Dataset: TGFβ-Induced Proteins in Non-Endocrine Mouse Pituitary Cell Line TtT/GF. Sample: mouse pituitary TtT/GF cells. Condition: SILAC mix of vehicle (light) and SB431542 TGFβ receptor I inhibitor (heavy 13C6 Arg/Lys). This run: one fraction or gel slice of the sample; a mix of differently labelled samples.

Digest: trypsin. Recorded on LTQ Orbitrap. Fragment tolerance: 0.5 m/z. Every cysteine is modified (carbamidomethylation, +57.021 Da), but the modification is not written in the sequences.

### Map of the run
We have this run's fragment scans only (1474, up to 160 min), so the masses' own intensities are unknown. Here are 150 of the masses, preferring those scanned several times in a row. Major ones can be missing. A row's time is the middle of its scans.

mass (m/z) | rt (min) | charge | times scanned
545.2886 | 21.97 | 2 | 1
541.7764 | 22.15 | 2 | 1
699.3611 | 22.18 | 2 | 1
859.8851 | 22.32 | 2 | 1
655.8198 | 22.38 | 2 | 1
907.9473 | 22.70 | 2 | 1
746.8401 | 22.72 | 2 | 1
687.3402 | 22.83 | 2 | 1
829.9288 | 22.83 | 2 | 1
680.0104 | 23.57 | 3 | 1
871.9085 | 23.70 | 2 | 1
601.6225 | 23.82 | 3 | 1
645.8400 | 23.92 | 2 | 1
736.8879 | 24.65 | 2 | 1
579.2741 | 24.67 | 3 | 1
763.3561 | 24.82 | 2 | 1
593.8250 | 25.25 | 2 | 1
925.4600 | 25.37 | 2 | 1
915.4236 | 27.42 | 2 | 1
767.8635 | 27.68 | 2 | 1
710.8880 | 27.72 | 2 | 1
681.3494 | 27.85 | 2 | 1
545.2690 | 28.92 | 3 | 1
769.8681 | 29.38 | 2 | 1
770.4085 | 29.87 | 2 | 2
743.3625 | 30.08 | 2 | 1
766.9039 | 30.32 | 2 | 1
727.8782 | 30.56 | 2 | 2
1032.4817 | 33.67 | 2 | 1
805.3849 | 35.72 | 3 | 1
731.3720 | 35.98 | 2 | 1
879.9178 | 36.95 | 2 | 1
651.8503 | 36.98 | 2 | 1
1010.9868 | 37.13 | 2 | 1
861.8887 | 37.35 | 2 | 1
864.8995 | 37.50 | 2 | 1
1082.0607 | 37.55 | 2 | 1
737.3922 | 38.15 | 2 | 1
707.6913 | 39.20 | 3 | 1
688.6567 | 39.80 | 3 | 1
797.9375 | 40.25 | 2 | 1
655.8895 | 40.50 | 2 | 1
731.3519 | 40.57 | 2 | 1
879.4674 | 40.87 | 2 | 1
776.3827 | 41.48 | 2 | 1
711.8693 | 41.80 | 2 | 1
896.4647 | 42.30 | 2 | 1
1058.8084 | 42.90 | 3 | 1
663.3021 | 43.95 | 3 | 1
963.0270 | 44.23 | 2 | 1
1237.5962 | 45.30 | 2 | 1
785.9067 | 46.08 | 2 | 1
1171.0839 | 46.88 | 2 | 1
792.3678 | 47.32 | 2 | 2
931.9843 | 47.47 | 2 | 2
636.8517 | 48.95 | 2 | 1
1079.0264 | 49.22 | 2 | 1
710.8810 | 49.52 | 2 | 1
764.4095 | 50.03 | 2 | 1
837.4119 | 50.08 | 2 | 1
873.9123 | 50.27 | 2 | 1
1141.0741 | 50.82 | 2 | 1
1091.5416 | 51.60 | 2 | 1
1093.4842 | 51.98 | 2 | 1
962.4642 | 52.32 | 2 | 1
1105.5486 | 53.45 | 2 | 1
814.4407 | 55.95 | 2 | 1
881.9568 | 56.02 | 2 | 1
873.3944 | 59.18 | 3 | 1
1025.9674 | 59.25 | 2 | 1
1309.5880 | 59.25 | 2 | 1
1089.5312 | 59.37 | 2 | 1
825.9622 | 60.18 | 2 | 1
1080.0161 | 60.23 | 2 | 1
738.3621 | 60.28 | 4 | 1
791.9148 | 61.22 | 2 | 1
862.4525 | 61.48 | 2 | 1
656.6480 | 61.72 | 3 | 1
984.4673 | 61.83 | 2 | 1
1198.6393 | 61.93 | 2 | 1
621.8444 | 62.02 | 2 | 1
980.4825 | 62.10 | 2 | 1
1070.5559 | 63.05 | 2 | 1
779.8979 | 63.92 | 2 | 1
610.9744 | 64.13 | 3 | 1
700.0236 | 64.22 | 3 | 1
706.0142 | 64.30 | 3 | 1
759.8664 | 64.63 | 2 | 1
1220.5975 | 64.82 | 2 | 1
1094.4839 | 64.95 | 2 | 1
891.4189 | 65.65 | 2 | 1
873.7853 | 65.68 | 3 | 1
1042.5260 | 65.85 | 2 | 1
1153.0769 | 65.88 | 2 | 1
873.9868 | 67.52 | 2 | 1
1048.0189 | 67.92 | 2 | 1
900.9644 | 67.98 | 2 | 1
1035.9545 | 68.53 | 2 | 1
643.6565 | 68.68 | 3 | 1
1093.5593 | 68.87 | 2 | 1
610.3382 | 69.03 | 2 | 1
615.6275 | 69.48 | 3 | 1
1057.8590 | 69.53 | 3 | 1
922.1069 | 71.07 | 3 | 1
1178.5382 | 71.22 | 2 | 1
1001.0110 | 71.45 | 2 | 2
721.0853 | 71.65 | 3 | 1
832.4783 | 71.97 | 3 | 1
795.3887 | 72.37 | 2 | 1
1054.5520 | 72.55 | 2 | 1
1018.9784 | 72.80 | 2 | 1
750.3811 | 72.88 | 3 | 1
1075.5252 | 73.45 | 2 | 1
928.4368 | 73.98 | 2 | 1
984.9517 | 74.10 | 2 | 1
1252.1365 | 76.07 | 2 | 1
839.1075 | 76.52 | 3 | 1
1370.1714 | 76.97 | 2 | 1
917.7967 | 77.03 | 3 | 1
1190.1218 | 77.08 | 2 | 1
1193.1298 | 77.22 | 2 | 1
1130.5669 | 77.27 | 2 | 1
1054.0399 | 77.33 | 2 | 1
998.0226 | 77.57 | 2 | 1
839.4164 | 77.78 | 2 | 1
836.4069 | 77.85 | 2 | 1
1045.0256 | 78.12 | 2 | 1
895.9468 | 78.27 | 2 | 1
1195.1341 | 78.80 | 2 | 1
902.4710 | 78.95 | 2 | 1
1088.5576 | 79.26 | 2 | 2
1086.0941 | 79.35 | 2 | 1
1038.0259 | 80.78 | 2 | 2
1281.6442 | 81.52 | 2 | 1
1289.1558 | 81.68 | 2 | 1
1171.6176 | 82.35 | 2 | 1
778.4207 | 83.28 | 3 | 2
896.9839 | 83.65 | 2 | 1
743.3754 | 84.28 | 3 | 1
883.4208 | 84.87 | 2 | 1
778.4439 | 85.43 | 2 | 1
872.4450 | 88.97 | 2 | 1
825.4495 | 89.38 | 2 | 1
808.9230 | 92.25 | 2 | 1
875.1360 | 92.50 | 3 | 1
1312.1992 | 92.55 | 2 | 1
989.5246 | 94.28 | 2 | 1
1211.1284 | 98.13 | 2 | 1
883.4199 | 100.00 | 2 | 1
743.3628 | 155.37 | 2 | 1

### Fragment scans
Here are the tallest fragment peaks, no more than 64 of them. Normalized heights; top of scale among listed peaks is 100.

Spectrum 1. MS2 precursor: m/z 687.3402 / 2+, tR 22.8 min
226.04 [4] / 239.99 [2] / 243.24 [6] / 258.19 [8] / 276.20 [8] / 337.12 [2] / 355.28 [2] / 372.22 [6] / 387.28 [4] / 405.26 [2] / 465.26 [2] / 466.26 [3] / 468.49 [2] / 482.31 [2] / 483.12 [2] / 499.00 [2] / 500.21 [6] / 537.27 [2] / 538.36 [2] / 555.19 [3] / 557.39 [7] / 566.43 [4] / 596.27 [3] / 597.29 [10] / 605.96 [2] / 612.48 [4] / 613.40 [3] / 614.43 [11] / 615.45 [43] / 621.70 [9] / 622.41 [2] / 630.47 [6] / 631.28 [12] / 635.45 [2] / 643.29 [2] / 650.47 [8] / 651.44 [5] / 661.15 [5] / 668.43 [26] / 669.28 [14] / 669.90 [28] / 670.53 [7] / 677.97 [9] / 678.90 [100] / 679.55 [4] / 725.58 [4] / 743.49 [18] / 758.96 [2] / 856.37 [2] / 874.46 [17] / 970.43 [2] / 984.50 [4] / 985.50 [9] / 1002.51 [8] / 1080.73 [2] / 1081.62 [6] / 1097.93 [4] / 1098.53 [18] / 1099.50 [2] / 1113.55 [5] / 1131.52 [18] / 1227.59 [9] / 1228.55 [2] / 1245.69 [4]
Best match: NQEQMKPLEEK, probability 0.99
Peak assignments: 226.04 -> b2-NH3, 243.24 -> b2, 258.19 -> y2-H2O, 276.20 -> y2, 355.28 -> b3-NH3, 372.22 -> b3, 387.28 -> y3-H2O, 405.26 -> y3, 500.21 -> b4, 566.43 -> y9++, 597.29 -> y5-H2O, 614.43 -> b10++, 615.45 -> y5, 630.47 -> y10++, 631.28 -> b5, 725.58 -> y6-H2O, 743.49 -> y6, 856.37 -> b7, 874.46 -> y7, 984.50 -> y8-H2O, 985.50 -> y8-NH3, 1002.51 -> y8, 1081.62 -> b9-NH3, 1098.53 -> b9, 1099.50 -> b9 isotope, 1113.55 -> y9-H2O, 1131.52 -> y9, 1227.59 -> b10, 1228.55 -> b10 isotope

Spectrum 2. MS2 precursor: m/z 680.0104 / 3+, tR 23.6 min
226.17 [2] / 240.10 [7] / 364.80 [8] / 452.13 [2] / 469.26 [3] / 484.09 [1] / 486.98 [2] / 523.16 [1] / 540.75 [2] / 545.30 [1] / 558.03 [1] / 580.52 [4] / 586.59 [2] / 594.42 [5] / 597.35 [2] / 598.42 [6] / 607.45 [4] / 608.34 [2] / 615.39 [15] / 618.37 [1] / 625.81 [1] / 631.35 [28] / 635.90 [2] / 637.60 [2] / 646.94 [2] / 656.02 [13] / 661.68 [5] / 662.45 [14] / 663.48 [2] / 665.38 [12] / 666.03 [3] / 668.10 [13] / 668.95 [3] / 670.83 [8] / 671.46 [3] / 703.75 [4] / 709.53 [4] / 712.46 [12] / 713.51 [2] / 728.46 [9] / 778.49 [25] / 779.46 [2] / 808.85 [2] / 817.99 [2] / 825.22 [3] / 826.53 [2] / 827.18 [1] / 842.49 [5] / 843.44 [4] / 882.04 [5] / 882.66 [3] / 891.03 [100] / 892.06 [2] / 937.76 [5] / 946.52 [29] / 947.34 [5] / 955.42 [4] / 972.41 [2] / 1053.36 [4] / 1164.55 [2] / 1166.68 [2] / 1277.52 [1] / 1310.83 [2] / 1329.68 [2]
Best match: KEPKPEPMEEDLPENKK, probability 0.99
Peak assignments: 240.10 -> b2-H2O, 364.80 -> y6++, 469.26 -> b8++, 580.52 -> b5, 615.39 -> y5, 631.35 -> b16+++ or y16-H2O+++, 646.94 -> b11-H2O++, 656.02 -> b11++, 665.38 -> y11++, 709.53 -> b6, 712.46 -> b12++, 728.46 -> y6, 778.49 -> y13++ or a7, 826.53 -> y7-NH3, 842.49 -> y14++, 891.03 -> y15++, 946.52 -> b16++ or y16-H2O++, 972.41 -> y8, 1329.68 -> y11

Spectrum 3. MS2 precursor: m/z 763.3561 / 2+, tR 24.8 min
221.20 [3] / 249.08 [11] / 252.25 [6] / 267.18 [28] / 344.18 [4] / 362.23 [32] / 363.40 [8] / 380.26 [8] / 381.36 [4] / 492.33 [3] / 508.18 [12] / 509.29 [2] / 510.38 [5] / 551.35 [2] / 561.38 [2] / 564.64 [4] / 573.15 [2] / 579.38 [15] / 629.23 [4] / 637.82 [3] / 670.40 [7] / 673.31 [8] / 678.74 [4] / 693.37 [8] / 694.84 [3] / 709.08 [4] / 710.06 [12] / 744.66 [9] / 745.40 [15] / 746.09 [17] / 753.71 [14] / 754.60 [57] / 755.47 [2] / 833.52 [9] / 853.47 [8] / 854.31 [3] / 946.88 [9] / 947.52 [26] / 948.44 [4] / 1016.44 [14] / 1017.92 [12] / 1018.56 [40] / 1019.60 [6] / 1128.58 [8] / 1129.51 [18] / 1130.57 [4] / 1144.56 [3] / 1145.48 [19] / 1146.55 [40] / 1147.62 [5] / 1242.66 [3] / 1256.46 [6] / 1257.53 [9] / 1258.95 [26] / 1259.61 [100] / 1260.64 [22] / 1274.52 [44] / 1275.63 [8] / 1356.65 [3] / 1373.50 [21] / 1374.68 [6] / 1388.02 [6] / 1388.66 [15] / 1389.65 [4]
Best match: HELQANCYEEVK[Label:13C(6)], probability 0.99
Peak assignments: 249.08 -> b2-H2O, 252.25 -> y2, 267.18 -> b2, 362.23 -> b3-H2O, 363.40 -> b3-H2O isotope, 380.26 -> b3, 492.33 -> y4-H2O, 508.18 -> b4, 509.29 -> b4 isotope, 510.38 -> y4, 551.35 -> a5, 561.38 -> b5-H2O, 579.38 -> b5, 637.82 -> b10++, 673.31 -> y5, 693.37 -> b6, 694.84 -> y11++, 754.60 -> precursor-H2O++, 833.52 -> y6, 853.47 -> b7, 854.31 -> b7 isotope, 947.52 -> y7, 948.44 -> y7 isotope, 1016.44 -> b8, 1018.56 -> y8, 1019.60 -> y8 isotope, 1128.58 -> y9-H2O or b9-NH3, 1129.51 -> y9-NH3, 1130.57 -> y9-NH3 isotope, 1145.48 -> b9, 1146.55 -> y9, 1147.62 -> y9 isotope, 1242.66 -> y10-NH3, 1256.46 -> b10-H2O, 1257.53 -> b10-NH3, 1259.61 -> y10, 1260.64 -> y10 isotope, 1274.52 -> b10, 1275.63 -> b10 isotope, 1356.65 -> b11-NH3, 1373.50 -> b11, 1374.68 -> b11 isotope, 1388.66 -> y11, 1389.65 -> y11 isotope

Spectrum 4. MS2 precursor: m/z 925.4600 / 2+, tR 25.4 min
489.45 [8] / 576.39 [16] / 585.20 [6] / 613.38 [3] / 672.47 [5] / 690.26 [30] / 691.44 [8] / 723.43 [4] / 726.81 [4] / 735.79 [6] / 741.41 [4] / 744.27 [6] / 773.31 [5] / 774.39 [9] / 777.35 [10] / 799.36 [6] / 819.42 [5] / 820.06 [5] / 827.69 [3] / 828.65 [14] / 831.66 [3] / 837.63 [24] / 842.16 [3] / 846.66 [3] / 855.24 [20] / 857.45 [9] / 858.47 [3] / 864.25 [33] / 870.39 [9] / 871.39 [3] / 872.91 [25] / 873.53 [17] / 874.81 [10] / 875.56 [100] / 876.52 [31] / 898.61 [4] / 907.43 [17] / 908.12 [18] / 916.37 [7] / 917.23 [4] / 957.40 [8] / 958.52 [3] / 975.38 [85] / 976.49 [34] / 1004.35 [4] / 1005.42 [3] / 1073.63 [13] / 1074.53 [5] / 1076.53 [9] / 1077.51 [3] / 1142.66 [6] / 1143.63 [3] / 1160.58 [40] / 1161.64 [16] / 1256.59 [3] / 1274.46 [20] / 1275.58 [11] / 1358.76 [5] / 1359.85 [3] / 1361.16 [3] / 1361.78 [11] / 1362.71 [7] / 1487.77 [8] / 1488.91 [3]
Best match: K[Label:13C(6)]PASVSPTTPTSPTEGEAS, probability 0.99
Peak assignments: 489.45 -> b5, 576.39 -> b6, 690.26 -> y7, 691.44 -> y7 isotope, 774.39 -> b8, 777.35 -> y8, 837.63 -> b17++, 857.45 -> b9-H2O, 872.91 -> b18++, 875.56 -> b9, 876.52 -> b9 isotope, 957.40 -> y10-H2O, 958.52 -> y10-H2O isotope, 975.38 -> y10, 976.49 -> y10 isotope, 1073.63 -> b11, 1074.53 -> b11 isotope, 1076.53 -> y11, 1077.51 -> y11 isotope, 1142.66 -> b12-H2O, 1160.58 -> b12, 1161.64 -> b12 isotope, 1256.59 -> y13-H2O, 1274.46 -> y13, 1275.58 -> y13 isotope, 1358.76 -> b14, 1359.85 -> b14 isotope, 1361.78 -> y14, 1362.71 -> y14 isotope, 1487.77 -> b15, 1488.91 -> b15 isotope

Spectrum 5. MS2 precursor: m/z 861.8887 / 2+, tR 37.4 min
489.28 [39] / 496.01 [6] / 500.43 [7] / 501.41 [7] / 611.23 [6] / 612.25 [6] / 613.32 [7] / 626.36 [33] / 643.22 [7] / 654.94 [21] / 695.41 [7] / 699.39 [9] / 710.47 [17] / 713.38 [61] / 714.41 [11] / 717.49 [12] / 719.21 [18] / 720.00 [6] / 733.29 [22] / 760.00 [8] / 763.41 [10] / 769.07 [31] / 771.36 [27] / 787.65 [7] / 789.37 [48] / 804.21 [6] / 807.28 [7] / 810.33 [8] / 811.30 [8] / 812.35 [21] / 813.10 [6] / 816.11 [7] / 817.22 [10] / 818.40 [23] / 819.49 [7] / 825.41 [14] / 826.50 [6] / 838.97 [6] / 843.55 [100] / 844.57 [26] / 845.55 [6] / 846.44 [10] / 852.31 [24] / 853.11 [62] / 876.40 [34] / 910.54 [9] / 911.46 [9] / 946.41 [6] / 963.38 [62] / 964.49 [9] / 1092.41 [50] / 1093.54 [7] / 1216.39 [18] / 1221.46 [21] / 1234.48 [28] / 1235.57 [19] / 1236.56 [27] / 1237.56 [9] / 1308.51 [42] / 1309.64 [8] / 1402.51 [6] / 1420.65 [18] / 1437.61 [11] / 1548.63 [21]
Best match: VSVESEESYSHWQR, probability 0.99
Peak assignments: 489.28 -> y3, 611.23 -> y9++, 613.32 -> b6-H2O, 626.36 -> y4, 654.94 -> y10++, 695.41 -> y5-H2O, 710.47 -> y11-H2O++, 713.38 -> y5, 714.41 -> y5 isotope, 719.21 -> y11++, 760.00 -> y12-H2O++, 769.07 -> y12++, 812.35 -> y13++, 853.11 -> precursor-H2O++, 876.40 -> y6, 946.41 -> y7-NH3, 963.38 -> y7, 964.49 -> y7 isotope, 1092.41 -> y8, 1093.54 -> y8 isotope, 1216.39 -> b11-H2O, 1221.46 -> y9, 1234.48 -> b11, 1235.57 -> b11 isotope, 1308.51 -> y10, 1309.64 -> y10 isotope, 1402.51 -> b12-H2O, 1420.65 -> b12, 1437.61 -> y11, 1548.63 -> b13

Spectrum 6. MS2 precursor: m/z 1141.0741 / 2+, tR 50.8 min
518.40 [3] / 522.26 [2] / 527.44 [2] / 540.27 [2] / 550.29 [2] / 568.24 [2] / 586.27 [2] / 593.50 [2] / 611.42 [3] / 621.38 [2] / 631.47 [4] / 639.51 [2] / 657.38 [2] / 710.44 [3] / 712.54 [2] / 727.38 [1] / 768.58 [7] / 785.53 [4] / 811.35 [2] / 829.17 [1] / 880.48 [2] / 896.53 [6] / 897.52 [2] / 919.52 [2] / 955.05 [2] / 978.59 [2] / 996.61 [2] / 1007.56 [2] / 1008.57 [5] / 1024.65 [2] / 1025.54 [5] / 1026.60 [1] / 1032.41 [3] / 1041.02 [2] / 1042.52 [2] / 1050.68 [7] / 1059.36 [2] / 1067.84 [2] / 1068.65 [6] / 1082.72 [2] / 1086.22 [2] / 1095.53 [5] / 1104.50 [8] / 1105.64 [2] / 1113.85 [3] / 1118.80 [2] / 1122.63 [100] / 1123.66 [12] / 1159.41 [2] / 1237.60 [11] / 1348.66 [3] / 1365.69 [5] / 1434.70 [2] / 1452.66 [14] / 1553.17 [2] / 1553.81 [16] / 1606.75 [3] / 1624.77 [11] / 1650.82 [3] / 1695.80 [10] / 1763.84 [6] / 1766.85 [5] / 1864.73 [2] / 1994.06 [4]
Best match: VTTAAAAAATSQDPEQHLTELR, probability 0.99
Peak assignments: 518.40 -> y4, 586.27 -> b7, 631.47 -> y5, 657.38 -> b8, 710.44 -> b9-H2O, 811.35 -> b10-H2O, 896.53 -> y7, 897.52 -> y7 isotope, 919.52 -> y17++, 1008.57 -> y8-NH3, 1025.54 -> y8, 1104.50 -> y9-H2O, 1122.63 -> y9, 1123.66 -> y9 isotope, 1237.60 -> y10, 1348.66 -> y11-NH3, 1365.69 -> y11, 1434.70 -> y12-H2O, 1452.66 -> y12, 1553.81 -> y13, 1606.75 -> y14-H2O, 1624.77 -> y14, 1650.82 -> b17, 1695.80 -> y15, 1763.84 -> b18, 1766.85 -> y16, 1994.06 -> b20

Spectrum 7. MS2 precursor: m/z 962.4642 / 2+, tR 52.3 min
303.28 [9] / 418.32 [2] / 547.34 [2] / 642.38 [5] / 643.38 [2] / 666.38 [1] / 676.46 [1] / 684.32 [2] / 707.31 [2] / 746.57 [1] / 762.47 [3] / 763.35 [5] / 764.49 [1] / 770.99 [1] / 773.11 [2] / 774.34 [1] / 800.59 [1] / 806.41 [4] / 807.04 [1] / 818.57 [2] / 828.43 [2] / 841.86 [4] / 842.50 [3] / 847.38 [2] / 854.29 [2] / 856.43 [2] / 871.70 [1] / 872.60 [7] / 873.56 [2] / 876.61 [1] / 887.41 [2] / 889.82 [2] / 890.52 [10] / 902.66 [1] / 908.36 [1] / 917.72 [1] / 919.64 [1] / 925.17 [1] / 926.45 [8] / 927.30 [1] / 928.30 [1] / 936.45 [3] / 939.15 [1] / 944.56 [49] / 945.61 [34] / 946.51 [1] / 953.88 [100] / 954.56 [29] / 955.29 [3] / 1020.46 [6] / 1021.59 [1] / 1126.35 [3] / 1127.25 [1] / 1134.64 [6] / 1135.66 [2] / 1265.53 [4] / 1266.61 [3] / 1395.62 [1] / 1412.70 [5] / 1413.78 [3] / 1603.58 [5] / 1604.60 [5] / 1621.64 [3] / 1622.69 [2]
Best match: QLAAQFMNGSLSEEDKR, probability 0.99
Peak assignments: 303.28 -> y2, 547.34 -> y4, 642.38 -> b6-NH3, 643.38 -> b6-NH3 isotope, 762.47 -> a7, 763.35 -> y6, 764.49 -> y6 isotope, 806.41 -> y14++, 841.86 -> y15++, 944.56 -> b9-NH3, 945.61 -> b9-NH3 isotope, 953.88 -> precursor-H2O++, 1134.64 -> y10, 1135.66 -> y10 isotope, 1265.53 -> y11, 1266.61 -> y11 isotope, 1412.70 -> y12, 1413.78 -> y12 isotope, 1603.58 -> b15-H2O, 1621.64 -> b15, 1622.69 -> b15 isotope

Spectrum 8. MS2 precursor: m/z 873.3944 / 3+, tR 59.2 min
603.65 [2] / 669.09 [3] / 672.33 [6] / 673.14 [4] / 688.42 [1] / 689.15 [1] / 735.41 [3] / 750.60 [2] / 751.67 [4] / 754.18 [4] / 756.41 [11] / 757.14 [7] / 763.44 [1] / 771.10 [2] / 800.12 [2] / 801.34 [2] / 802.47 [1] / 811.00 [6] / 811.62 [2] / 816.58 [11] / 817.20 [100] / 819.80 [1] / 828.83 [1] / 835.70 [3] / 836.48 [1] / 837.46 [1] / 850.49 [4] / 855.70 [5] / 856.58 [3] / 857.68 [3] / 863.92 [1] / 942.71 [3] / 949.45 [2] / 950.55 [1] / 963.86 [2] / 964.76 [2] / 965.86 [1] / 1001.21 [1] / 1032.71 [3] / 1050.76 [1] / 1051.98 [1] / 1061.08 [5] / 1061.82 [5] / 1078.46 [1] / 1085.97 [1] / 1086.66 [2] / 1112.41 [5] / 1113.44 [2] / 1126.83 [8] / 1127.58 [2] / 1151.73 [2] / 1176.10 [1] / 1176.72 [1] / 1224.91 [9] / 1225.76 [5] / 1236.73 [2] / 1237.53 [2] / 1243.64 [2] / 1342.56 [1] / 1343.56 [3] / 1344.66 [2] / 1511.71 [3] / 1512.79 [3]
Best match: GIPVMGHSEGICHMYVDSEASVDK, probability 0.99
Peak assignments: 735.41 -> y7, 816.58 -> y22+++, 835.70 -> b15++, 850.49 -> y8, 942.71 -> b17++, 949.45 -> y9, 950.55 -> y9 isotope, 1032.71 -> y18++, 1061.08 -> y19++, 1112.41 -> y10, 1113.44 -> y10 isotope, 1126.83 -> y20++, 1224.91 -> y22++, 1236.73 -> b23++, 1243.64 -> y11

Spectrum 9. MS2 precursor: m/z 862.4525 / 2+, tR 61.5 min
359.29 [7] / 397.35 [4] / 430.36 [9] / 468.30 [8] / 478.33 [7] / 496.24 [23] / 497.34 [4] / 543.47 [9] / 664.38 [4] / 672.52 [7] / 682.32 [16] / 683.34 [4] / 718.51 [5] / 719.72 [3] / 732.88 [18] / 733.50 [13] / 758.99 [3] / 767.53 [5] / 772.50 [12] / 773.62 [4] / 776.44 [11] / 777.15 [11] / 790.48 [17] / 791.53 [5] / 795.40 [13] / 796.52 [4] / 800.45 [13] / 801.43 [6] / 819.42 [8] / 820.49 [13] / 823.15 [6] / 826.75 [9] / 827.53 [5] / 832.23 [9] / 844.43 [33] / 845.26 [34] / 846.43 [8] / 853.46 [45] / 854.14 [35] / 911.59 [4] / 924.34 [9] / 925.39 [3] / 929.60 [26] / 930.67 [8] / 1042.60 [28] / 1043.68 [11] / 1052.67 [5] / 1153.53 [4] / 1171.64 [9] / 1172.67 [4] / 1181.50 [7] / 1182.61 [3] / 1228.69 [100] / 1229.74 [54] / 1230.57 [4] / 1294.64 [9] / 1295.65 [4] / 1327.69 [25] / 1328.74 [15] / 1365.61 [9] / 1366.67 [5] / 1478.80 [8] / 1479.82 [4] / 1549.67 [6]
Best match: ATSHVGEIEQELALAR, probability 0.99
Peak assignments: 359.29 -> y3, 430.36 -> y4, 468.30 -> a5, 478.33 -> b5-H2O, 496.24 -> b5, 497.34 -> b5 isotope, 543.47 -> y5, 672.52 -> y6, 682.32 -> b7, 683.34 -> b7 isotope, 732.88 -> y13++, 776.44 -> y14++, 795.40 -> b8, 796.52 -> b8 isotope, 800.45 -> y7, 801.43 -> y7 isotope, 853.46 -> precursor-H2O++, 911.59 -> y8-H2O, 924.34 -> b9, 925.39 -> b9 isotope, 929.60 -> y8, 930.67 -> y8 isotope, 1042.60 -> y9, 1043.68 -> y9 isotope, 1171.64 -> y10, 1172.67 -> y10 isotope, 1181.50 -> b11, 1182.61 -> b11 isotope, 1228.69 -> y11, 1229.74 -> y11 isotope, 1294.64 -> b12, 1295.65 -> b12 isotope, 1327.69 -> y12, 1328.74 -> y12 isotope, 1365.61 -> b13, 1366.67 -> b13 isotope, 1478.80 -> b14, 1479.82 -> b14 isotope, 1549.67 -> b15

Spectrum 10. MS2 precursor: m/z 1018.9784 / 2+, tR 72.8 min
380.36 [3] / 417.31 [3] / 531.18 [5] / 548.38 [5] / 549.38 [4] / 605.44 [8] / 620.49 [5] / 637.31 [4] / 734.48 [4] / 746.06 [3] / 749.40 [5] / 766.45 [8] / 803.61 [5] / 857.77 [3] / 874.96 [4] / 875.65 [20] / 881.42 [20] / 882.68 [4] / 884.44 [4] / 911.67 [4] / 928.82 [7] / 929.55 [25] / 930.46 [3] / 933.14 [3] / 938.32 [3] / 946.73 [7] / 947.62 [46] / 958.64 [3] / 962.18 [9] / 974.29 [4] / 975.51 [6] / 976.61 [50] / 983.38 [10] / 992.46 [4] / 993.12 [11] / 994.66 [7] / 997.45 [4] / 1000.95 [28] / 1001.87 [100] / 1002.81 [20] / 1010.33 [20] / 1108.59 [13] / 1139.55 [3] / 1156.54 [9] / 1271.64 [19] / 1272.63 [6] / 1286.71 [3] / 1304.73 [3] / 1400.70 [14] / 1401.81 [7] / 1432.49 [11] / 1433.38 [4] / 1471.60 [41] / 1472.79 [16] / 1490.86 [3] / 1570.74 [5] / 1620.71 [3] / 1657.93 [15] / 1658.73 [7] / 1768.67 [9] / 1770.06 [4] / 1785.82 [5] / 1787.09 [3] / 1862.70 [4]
Best match: NHQSVAEYNIFEGMELR, probability 0.99
Peak assignments: 380.36 -> b3, 417.31 -> y3, 531.18 -> y4-NH3, 605.44 -> y5, 620.49 -> b6-NH3, 637.31 -> b6, 734.48 -> y6, 749.40 -> b7-NH3, 766.45 -> b7, 875.65 -> b15++, 881.42 -> y7, 929.55 -> b8, 930.46 -> b8 isotope, 962.18 -> y16++, 976.61 -> y8-H2O, 994.66 -> y8, 1010.33 -> precursor-H2O++, 1108.59 -> y9, 1139.55 -> b10-NH3, 1156.54 -> b10, 1271.64 -> y10, 1272.63 -> y10 isotope, 1286.71 -> b11-NH3, 1400.70 -> y11, 1401.81 -> y11 isotope, 1432.49 -> b12, 1433.38 -> b12 isotope, 1471.60 -> y12, 1472.79 -> y12 isotope, 1570.74 -> y13, 1620.71 -> b14, 1657.93 -> y14, 1658.73 -> y14 isotope, 1785.82 -> y15, 1862.70 -> b16

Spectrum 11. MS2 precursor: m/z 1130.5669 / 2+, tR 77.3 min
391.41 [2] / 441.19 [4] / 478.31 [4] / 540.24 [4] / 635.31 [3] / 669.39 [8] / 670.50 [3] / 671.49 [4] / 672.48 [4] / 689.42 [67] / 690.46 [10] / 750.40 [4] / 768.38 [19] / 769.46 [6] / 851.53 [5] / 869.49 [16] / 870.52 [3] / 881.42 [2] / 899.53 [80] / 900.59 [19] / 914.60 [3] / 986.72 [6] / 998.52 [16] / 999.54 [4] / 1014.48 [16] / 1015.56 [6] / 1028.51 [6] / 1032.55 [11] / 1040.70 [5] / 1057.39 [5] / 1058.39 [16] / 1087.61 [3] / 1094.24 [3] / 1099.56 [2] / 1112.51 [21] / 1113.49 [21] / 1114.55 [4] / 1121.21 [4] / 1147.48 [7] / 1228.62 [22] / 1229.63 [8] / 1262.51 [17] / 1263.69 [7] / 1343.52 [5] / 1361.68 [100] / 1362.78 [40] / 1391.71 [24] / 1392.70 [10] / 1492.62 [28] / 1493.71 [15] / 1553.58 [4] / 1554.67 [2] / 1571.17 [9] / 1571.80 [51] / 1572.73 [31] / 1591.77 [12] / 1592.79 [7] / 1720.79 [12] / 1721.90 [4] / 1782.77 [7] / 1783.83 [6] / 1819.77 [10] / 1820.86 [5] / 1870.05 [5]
Best match: GFHVVEVTYDDVPIPNSPFK, probability 0.99
Peak assignments: 391.41 -> y3, 441.19 -> b4, 478.31 -> y4, 540.24 -> b5, 669.39 -> b6, 670.50 -> b6 isotope, 671.49 -> y6-H2O, 689.42 -> y6, 690.46 -> y6 isotope, 750.40 -> b7-H2O, 768.38 -> b7, 769.46 -> b7 isotope, 851.53 -> b8-H2O, 869.49 -> b8, 870.52 -> b8 isotope, 881.42 -> y8-H2O, 899.53 -> y8, 900.59 -> y8 isotope, 998.52 -> y9, 999.54 -> y9 isotope, 1014.48 -> b9-H2O, 1015.56 -> b9-H2O isotope, 1028.51 -> y18++, 1032.55 -> b9, 1113.49 -> y10, 1114.55 -> y10 isotope, 1147.48 -> b10, 1228.62 -> y11, 1229.63 -> y11 isotope, 1262.51 -> b11, 1263.69 -> b11 isotope, 1343.52 -> b12-H2O, 1361.68 -> b12, 1362.78 -> b12 isotope, 1391.71 -> y12, 1392.70 -> y12 isotope, 1492.62 -> y13, 1493.71 -> y13 isotope, 1571.80 -> b14, 1572.73 -> b14 isotope, 1591.77 -> y14, 1592.79 -> y14 isotope, 1720.79 -> y15, 1721.90 -> y15 isotope, 1782.77 -> b16, 1783.83 -> b16 isotope, 1819.77 -> y16, 1820.86 -> y16 isotope, 1870.05 -> b17

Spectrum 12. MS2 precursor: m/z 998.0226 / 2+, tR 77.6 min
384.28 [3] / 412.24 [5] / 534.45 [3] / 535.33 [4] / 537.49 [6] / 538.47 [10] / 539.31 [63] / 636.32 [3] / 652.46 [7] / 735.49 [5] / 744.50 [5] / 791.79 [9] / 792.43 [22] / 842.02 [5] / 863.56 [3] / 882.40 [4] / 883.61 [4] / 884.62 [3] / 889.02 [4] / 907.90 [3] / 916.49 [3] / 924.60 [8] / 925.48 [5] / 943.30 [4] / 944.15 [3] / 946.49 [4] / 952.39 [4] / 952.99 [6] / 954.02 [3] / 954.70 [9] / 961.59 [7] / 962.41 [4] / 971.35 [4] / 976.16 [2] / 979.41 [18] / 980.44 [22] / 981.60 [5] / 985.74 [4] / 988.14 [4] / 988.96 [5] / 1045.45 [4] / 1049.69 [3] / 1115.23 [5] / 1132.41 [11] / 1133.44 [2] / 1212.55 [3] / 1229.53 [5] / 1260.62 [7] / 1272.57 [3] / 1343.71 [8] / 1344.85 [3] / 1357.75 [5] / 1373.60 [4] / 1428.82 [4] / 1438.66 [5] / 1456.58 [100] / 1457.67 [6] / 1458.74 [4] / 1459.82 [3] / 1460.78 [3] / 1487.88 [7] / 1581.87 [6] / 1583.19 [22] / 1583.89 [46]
Best match: AIGAVPLIQGEYMIPCEK[Label:13C(6)], probability 0.99
Peak assignments: 384.28 -> a5, 412.24 -> b5, 539.31 -> y4, 652.46 -> y5, 735.49 -> b8, 792.43 -> y13++, 842.02 -> y14++, 863.56 -> b9, 946.49 -> y7, 1049.69 -> b11, 1132.41 -> y9, 1133.44 -> y9 isotope, 1212.55 -> b12, 1260.62 -> y10, 1343.71 -> b13, 1344.85 -> b13 isotope, 1373.60 -> y11, 1428.82 -> a14, 1583.89 -> y13

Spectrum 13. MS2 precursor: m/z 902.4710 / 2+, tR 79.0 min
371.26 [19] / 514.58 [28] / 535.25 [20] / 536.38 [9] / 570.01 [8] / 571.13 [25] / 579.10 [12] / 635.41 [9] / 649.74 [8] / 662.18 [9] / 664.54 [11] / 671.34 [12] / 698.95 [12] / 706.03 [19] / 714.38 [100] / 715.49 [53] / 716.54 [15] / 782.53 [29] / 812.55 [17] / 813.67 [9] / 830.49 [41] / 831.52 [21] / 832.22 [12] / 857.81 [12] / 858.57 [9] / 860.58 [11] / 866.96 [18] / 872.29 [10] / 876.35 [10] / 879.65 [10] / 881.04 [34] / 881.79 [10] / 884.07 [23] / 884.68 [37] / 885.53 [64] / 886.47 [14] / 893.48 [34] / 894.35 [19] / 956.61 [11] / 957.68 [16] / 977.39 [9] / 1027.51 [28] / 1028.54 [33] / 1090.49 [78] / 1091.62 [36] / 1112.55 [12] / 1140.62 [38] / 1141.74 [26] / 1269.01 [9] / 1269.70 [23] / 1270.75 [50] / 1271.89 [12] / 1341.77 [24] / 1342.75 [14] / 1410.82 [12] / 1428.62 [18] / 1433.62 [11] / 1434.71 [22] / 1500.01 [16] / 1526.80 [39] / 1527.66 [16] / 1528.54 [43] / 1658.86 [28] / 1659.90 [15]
Best match: TIRPMDIEAIEASVMK, probability 0.99
Peak assignments: 371.26 -> b3, 535.25 -> y5, 536.38 -> y5 isotope, 635.41 -> b11++, 714.38 -> b6, 715.49 -> b6 isotope, 893.48 -> precursor-H2O++, 956.61 -> b8, 977.39 -> y9, 1027.51 -> b9, 1090.49 -> y10, 1091.62 -> y10 isotope, 1140.62 -> b10, 1141.74 -> b10 isotope, 1269.70 -> b11, 1433.62 -> y13, 1526.80 -> b14, 1527.66 -> b14 isotope

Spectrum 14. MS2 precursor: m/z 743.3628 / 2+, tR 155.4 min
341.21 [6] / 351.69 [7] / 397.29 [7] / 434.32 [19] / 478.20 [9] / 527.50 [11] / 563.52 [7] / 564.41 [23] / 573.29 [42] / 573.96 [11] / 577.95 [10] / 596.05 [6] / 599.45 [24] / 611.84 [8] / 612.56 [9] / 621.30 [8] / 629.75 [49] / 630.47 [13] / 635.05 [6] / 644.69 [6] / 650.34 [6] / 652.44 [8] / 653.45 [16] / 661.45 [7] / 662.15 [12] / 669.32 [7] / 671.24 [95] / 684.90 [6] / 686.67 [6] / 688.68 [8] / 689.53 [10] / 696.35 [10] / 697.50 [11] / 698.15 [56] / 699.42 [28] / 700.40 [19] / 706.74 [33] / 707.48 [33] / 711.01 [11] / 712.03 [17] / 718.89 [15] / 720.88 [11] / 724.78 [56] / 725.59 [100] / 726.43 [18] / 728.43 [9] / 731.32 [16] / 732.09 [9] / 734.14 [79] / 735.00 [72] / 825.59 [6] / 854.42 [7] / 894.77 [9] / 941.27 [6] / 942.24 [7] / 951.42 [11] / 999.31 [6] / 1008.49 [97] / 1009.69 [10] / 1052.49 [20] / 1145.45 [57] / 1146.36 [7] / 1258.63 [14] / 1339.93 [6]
Best match: NIIHGSDSVESAEK, probability 0.99
Peak assignments: 341.21 -> b3, 434.32 -> y4, 478.20 -> b4, 564.41 -> y11-H2O++, 573.29 -> y11++, 629.75 -> y12++, 686.67 -> y13++, 731.32 -> y7-H2O, 734.14 -> precursor-H2O++, 951.42 -> y9, 1008.49 -> y10, 1009.69 -> y10 isotope, 1052.49 -> b10, 1145.45 -> y11, 1146.36 -> y11 isotope, 1258.63 -> y12

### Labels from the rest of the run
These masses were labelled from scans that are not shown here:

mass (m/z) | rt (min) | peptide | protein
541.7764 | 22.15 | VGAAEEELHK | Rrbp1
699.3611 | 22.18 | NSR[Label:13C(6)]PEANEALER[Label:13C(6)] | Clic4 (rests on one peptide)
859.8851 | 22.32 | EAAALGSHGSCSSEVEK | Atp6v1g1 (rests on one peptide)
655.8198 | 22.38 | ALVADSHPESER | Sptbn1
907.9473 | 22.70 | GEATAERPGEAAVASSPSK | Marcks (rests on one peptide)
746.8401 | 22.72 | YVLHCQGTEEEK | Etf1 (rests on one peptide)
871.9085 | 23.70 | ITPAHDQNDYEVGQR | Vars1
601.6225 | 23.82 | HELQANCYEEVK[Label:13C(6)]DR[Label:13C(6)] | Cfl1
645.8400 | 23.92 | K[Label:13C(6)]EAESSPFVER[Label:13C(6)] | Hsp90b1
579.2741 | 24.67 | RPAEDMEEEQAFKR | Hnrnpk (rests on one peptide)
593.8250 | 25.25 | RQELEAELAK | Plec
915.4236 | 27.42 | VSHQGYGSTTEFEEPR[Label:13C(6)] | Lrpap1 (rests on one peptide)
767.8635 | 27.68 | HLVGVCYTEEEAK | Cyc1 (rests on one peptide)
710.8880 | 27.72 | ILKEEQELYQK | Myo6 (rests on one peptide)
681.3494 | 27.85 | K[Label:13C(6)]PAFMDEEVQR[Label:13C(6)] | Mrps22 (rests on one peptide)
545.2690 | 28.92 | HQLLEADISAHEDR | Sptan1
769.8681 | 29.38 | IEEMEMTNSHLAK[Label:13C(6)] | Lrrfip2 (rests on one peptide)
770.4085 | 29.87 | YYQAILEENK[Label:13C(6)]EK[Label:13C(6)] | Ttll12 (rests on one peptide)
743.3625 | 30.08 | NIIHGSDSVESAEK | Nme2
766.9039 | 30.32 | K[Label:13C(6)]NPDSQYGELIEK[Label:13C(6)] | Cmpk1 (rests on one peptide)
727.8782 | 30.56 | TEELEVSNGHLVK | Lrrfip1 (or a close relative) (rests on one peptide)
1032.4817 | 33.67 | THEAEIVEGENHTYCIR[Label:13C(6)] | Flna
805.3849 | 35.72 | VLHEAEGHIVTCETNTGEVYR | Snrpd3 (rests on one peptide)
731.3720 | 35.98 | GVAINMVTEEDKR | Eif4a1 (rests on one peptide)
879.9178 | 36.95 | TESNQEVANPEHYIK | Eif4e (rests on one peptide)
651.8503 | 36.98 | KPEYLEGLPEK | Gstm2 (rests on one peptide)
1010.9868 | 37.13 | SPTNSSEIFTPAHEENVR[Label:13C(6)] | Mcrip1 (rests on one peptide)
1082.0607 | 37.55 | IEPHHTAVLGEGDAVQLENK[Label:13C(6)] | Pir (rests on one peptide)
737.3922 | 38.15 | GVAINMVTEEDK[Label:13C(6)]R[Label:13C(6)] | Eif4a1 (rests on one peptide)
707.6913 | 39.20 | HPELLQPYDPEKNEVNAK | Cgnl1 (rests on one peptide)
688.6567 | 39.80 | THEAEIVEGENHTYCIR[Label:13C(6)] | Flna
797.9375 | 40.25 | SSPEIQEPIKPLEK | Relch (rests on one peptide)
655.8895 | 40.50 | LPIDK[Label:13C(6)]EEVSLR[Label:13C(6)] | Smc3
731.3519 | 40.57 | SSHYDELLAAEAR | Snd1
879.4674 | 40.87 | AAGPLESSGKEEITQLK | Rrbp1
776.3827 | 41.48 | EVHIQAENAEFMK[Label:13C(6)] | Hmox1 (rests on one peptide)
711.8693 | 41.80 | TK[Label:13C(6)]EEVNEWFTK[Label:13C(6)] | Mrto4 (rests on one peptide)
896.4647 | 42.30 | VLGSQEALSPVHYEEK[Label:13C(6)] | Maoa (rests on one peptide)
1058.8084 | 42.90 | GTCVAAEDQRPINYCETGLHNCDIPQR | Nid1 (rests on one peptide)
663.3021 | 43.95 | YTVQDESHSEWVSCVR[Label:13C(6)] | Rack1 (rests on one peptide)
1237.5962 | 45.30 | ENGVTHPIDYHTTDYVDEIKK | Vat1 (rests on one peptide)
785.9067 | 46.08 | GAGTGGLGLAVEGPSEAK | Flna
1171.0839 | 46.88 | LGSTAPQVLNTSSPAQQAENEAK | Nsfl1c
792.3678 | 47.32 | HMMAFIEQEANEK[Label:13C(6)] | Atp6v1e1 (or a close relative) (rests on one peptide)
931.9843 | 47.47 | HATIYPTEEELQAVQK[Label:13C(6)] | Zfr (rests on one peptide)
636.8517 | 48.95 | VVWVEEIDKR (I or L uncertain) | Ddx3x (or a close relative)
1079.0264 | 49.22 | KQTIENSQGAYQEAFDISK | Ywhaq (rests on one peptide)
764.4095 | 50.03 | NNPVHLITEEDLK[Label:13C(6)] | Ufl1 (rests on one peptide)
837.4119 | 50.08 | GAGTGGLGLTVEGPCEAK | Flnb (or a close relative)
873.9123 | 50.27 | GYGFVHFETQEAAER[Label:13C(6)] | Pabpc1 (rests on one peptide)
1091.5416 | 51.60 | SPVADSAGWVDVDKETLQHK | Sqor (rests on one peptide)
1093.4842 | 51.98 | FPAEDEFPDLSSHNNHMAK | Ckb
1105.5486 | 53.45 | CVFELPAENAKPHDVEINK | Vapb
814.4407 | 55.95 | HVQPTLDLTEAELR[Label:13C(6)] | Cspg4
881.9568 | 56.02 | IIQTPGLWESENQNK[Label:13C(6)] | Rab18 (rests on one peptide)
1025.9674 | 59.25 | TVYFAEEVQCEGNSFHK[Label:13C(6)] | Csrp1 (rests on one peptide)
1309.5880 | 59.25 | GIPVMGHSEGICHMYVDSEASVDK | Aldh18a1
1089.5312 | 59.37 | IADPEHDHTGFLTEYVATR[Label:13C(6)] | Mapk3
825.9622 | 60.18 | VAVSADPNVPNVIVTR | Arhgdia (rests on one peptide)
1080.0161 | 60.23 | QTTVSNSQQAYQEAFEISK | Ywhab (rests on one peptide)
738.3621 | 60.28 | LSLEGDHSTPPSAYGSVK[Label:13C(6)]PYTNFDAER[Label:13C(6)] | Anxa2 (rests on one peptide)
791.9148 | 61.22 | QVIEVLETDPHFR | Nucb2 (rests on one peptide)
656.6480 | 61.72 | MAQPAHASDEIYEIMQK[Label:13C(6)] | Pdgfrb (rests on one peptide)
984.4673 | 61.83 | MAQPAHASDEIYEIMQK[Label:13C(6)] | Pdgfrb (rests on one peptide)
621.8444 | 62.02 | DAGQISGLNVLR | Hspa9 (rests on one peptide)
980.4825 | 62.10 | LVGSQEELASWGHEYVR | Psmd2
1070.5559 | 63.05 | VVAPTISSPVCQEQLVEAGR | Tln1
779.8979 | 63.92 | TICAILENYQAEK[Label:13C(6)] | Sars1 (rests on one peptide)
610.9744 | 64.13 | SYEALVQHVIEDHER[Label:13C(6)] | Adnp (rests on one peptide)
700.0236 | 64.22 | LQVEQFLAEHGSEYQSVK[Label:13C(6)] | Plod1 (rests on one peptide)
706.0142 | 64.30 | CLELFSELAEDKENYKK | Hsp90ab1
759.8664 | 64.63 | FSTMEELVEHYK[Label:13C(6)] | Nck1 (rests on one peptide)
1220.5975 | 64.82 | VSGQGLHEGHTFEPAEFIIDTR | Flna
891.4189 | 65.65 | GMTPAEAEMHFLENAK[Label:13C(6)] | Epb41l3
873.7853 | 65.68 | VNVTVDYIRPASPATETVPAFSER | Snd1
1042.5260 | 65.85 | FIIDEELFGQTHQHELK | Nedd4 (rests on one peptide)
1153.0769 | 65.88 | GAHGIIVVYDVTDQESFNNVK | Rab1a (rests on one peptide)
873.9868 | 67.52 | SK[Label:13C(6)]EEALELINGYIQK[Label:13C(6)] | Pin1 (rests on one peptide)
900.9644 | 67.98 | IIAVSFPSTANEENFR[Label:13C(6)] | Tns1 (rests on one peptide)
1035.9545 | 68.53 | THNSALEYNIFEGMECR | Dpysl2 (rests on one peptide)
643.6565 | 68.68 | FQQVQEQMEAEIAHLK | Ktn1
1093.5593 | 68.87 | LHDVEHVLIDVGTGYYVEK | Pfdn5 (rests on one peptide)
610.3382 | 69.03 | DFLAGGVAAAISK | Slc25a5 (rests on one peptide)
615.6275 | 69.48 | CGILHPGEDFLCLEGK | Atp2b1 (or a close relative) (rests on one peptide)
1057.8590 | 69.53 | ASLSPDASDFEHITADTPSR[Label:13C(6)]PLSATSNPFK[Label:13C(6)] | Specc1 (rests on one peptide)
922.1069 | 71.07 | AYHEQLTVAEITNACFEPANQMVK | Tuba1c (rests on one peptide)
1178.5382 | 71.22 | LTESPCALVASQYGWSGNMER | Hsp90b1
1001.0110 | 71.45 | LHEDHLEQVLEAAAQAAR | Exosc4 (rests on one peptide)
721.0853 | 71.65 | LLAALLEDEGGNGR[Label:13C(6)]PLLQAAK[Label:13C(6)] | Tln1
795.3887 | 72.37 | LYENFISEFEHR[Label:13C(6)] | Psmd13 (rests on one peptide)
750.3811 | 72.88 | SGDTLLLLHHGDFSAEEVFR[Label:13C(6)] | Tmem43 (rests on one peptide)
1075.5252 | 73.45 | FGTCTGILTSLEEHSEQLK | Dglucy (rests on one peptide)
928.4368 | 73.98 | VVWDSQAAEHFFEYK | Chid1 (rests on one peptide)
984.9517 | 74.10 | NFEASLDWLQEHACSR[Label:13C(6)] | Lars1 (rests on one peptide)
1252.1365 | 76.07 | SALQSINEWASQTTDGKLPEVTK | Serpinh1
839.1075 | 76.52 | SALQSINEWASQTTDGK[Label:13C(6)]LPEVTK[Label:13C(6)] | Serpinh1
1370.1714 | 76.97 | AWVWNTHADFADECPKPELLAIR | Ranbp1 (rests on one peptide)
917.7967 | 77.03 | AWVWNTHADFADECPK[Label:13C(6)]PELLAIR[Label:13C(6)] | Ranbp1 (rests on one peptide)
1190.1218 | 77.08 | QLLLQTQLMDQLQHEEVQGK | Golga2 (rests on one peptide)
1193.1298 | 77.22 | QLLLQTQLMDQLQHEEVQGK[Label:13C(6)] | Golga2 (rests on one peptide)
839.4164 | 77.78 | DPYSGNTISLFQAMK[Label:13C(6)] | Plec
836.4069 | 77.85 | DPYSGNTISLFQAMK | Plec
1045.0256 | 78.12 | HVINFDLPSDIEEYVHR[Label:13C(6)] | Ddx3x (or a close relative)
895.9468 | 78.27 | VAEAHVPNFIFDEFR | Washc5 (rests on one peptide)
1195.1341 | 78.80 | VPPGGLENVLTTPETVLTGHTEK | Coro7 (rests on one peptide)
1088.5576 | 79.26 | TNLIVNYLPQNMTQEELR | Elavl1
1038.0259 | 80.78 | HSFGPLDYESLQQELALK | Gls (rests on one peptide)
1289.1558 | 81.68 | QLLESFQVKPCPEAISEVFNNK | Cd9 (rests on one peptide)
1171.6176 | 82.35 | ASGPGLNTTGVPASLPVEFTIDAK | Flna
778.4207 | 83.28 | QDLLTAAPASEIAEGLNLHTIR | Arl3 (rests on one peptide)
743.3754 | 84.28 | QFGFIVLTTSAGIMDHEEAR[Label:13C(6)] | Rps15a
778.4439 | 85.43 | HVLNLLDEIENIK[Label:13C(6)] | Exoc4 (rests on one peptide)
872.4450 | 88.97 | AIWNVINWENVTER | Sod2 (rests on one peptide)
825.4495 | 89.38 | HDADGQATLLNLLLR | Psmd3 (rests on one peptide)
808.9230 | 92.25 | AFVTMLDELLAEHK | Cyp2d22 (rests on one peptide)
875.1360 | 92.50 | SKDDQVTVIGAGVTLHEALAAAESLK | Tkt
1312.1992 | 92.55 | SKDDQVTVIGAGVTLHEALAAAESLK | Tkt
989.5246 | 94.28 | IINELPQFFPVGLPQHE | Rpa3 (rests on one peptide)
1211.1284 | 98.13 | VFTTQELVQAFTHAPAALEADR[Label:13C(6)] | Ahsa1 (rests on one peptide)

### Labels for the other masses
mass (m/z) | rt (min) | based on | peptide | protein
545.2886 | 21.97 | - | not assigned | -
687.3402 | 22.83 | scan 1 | NQEQMKPLEEK | Psmc1
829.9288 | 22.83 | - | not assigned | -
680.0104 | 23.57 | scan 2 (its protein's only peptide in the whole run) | KEPKPEPMEEDLPENKK | Stip1 (rests on one peptide)
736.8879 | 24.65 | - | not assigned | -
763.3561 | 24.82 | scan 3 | HELQANCYEEVK[Label:13C(6)] | Cfl1
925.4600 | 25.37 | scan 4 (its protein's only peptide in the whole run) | K[Label:13C(6)]PASVSPTTPTSPTEGEAS | Dync1li1 (rests on one peptide)
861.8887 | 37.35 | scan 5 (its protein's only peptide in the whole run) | VSVESEESYSHWQR | Suox (rests on one peptide)
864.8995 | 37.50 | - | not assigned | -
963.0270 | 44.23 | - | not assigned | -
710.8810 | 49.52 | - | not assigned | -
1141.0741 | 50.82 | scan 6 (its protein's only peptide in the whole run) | VTTAAAAAATSQDPEQHLTELR | Cops7a (rests on one peptide)
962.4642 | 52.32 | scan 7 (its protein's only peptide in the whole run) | QLAAQFMNGSLSEEDKR | Bid (rests on one peptide)
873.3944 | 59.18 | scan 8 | GIPVMGHSEGICHMYVDSEASVDK | Aldh18a1
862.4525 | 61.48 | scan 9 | ATSHVGEIEQELALAR | Clip1
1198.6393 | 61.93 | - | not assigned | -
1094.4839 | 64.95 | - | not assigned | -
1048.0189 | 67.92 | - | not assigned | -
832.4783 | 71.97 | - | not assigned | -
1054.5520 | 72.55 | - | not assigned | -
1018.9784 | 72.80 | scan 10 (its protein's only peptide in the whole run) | NHQSVAEYNIFEGMELR | Dpysl3 (rests on one peptide)
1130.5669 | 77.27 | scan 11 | GFHVVEVTYDDVPIPNSPFK | Flnb
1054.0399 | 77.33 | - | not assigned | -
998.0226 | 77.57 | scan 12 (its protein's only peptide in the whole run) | AIGAVPLIQGEYMIPCEK[Label:13C(6)] | Ctsd (rests on one peptide)
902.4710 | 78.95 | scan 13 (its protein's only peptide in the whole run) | TIRPMDIEAIEASVMK | Pdhb (rests on one peptide)
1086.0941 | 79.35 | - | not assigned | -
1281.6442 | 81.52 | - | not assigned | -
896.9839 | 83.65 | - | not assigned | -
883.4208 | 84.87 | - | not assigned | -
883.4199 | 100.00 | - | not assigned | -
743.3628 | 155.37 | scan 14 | NIIHGSDSVESAEK | Nme2

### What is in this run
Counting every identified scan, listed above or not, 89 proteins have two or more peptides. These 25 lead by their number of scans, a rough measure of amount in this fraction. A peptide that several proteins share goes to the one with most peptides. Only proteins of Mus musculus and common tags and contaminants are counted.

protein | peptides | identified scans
Actin, cytoplasmic 2 (Actg1, P63260) (or a close relative) | 3 | 130
Vimentin (Vim, P20152) | 3 | 91
Nucleoside diphosphate kinase B (Nme2, Q01768) | 2 | 21
Plectin (Plec, Q9QXS1) | 11 | 20
Filamin-A (Flna, Q8BTM8) | 5 | 15
Myosin-9 (Myh9, Q8VDD5) | 5 | 13
Spectrin beta chain, non-erythrocytic 1 (Sptbn1, Q62261) | 5 | 10
Talin-1 (Tln1, P26039) | 4 | 10
Kinectin 1 (Ktn1, F8VQC7) | 4 | 10
Cofilin-1 (Cfl1, P18760) | 3 | 9
Heat shock protein HSP 90-beta (Hsp90ab1, P11499) | 6 | 8
Small ribosomal subunit protein uS8 (Rps15a, P62245) | 2 | 7
Filamin-B (Flnb, Q80X90) | 5 | 6
Cytoplasmic dynein 1 heavy chain 1 (Dync1h1, Q9JHU4) | 4 | 6
2-oxoglutarate dehydrogenase complex component E1 (Ogdh, Q60597) | 4 | 6
Bifunctional glutamate/proline--tRNA ligase (Eprs1, Q8CGC7) | 4 | 6
Ribosome-binding protein 1 (Rrbp1, Q99PL5) | 4 | 6
AP-2 complex subunit alpha-2 (Ap2a2, P17427) | 3 | 6
Coatomer subunit gamma-1 (Copg1, Q9QZE5) | 3 | 6
26S proteasome non-ATPase regulatory subunit 2 (Psmd2, Q8VDM4) | 3 | 6
Mitochondrial import receptor subunit TOM70 (Tomm70, Q9CZW5) | 3 | 6
Fibronectin (Fn1, P11276) | 3 | 6
Band 4.1-like protein 2 (Epb41l2, O70318) | 2 | 6
Transketolase (Tkt, P40142) | 2 | 6
Adenosine kinase (Adk, P55264) | 2 | 6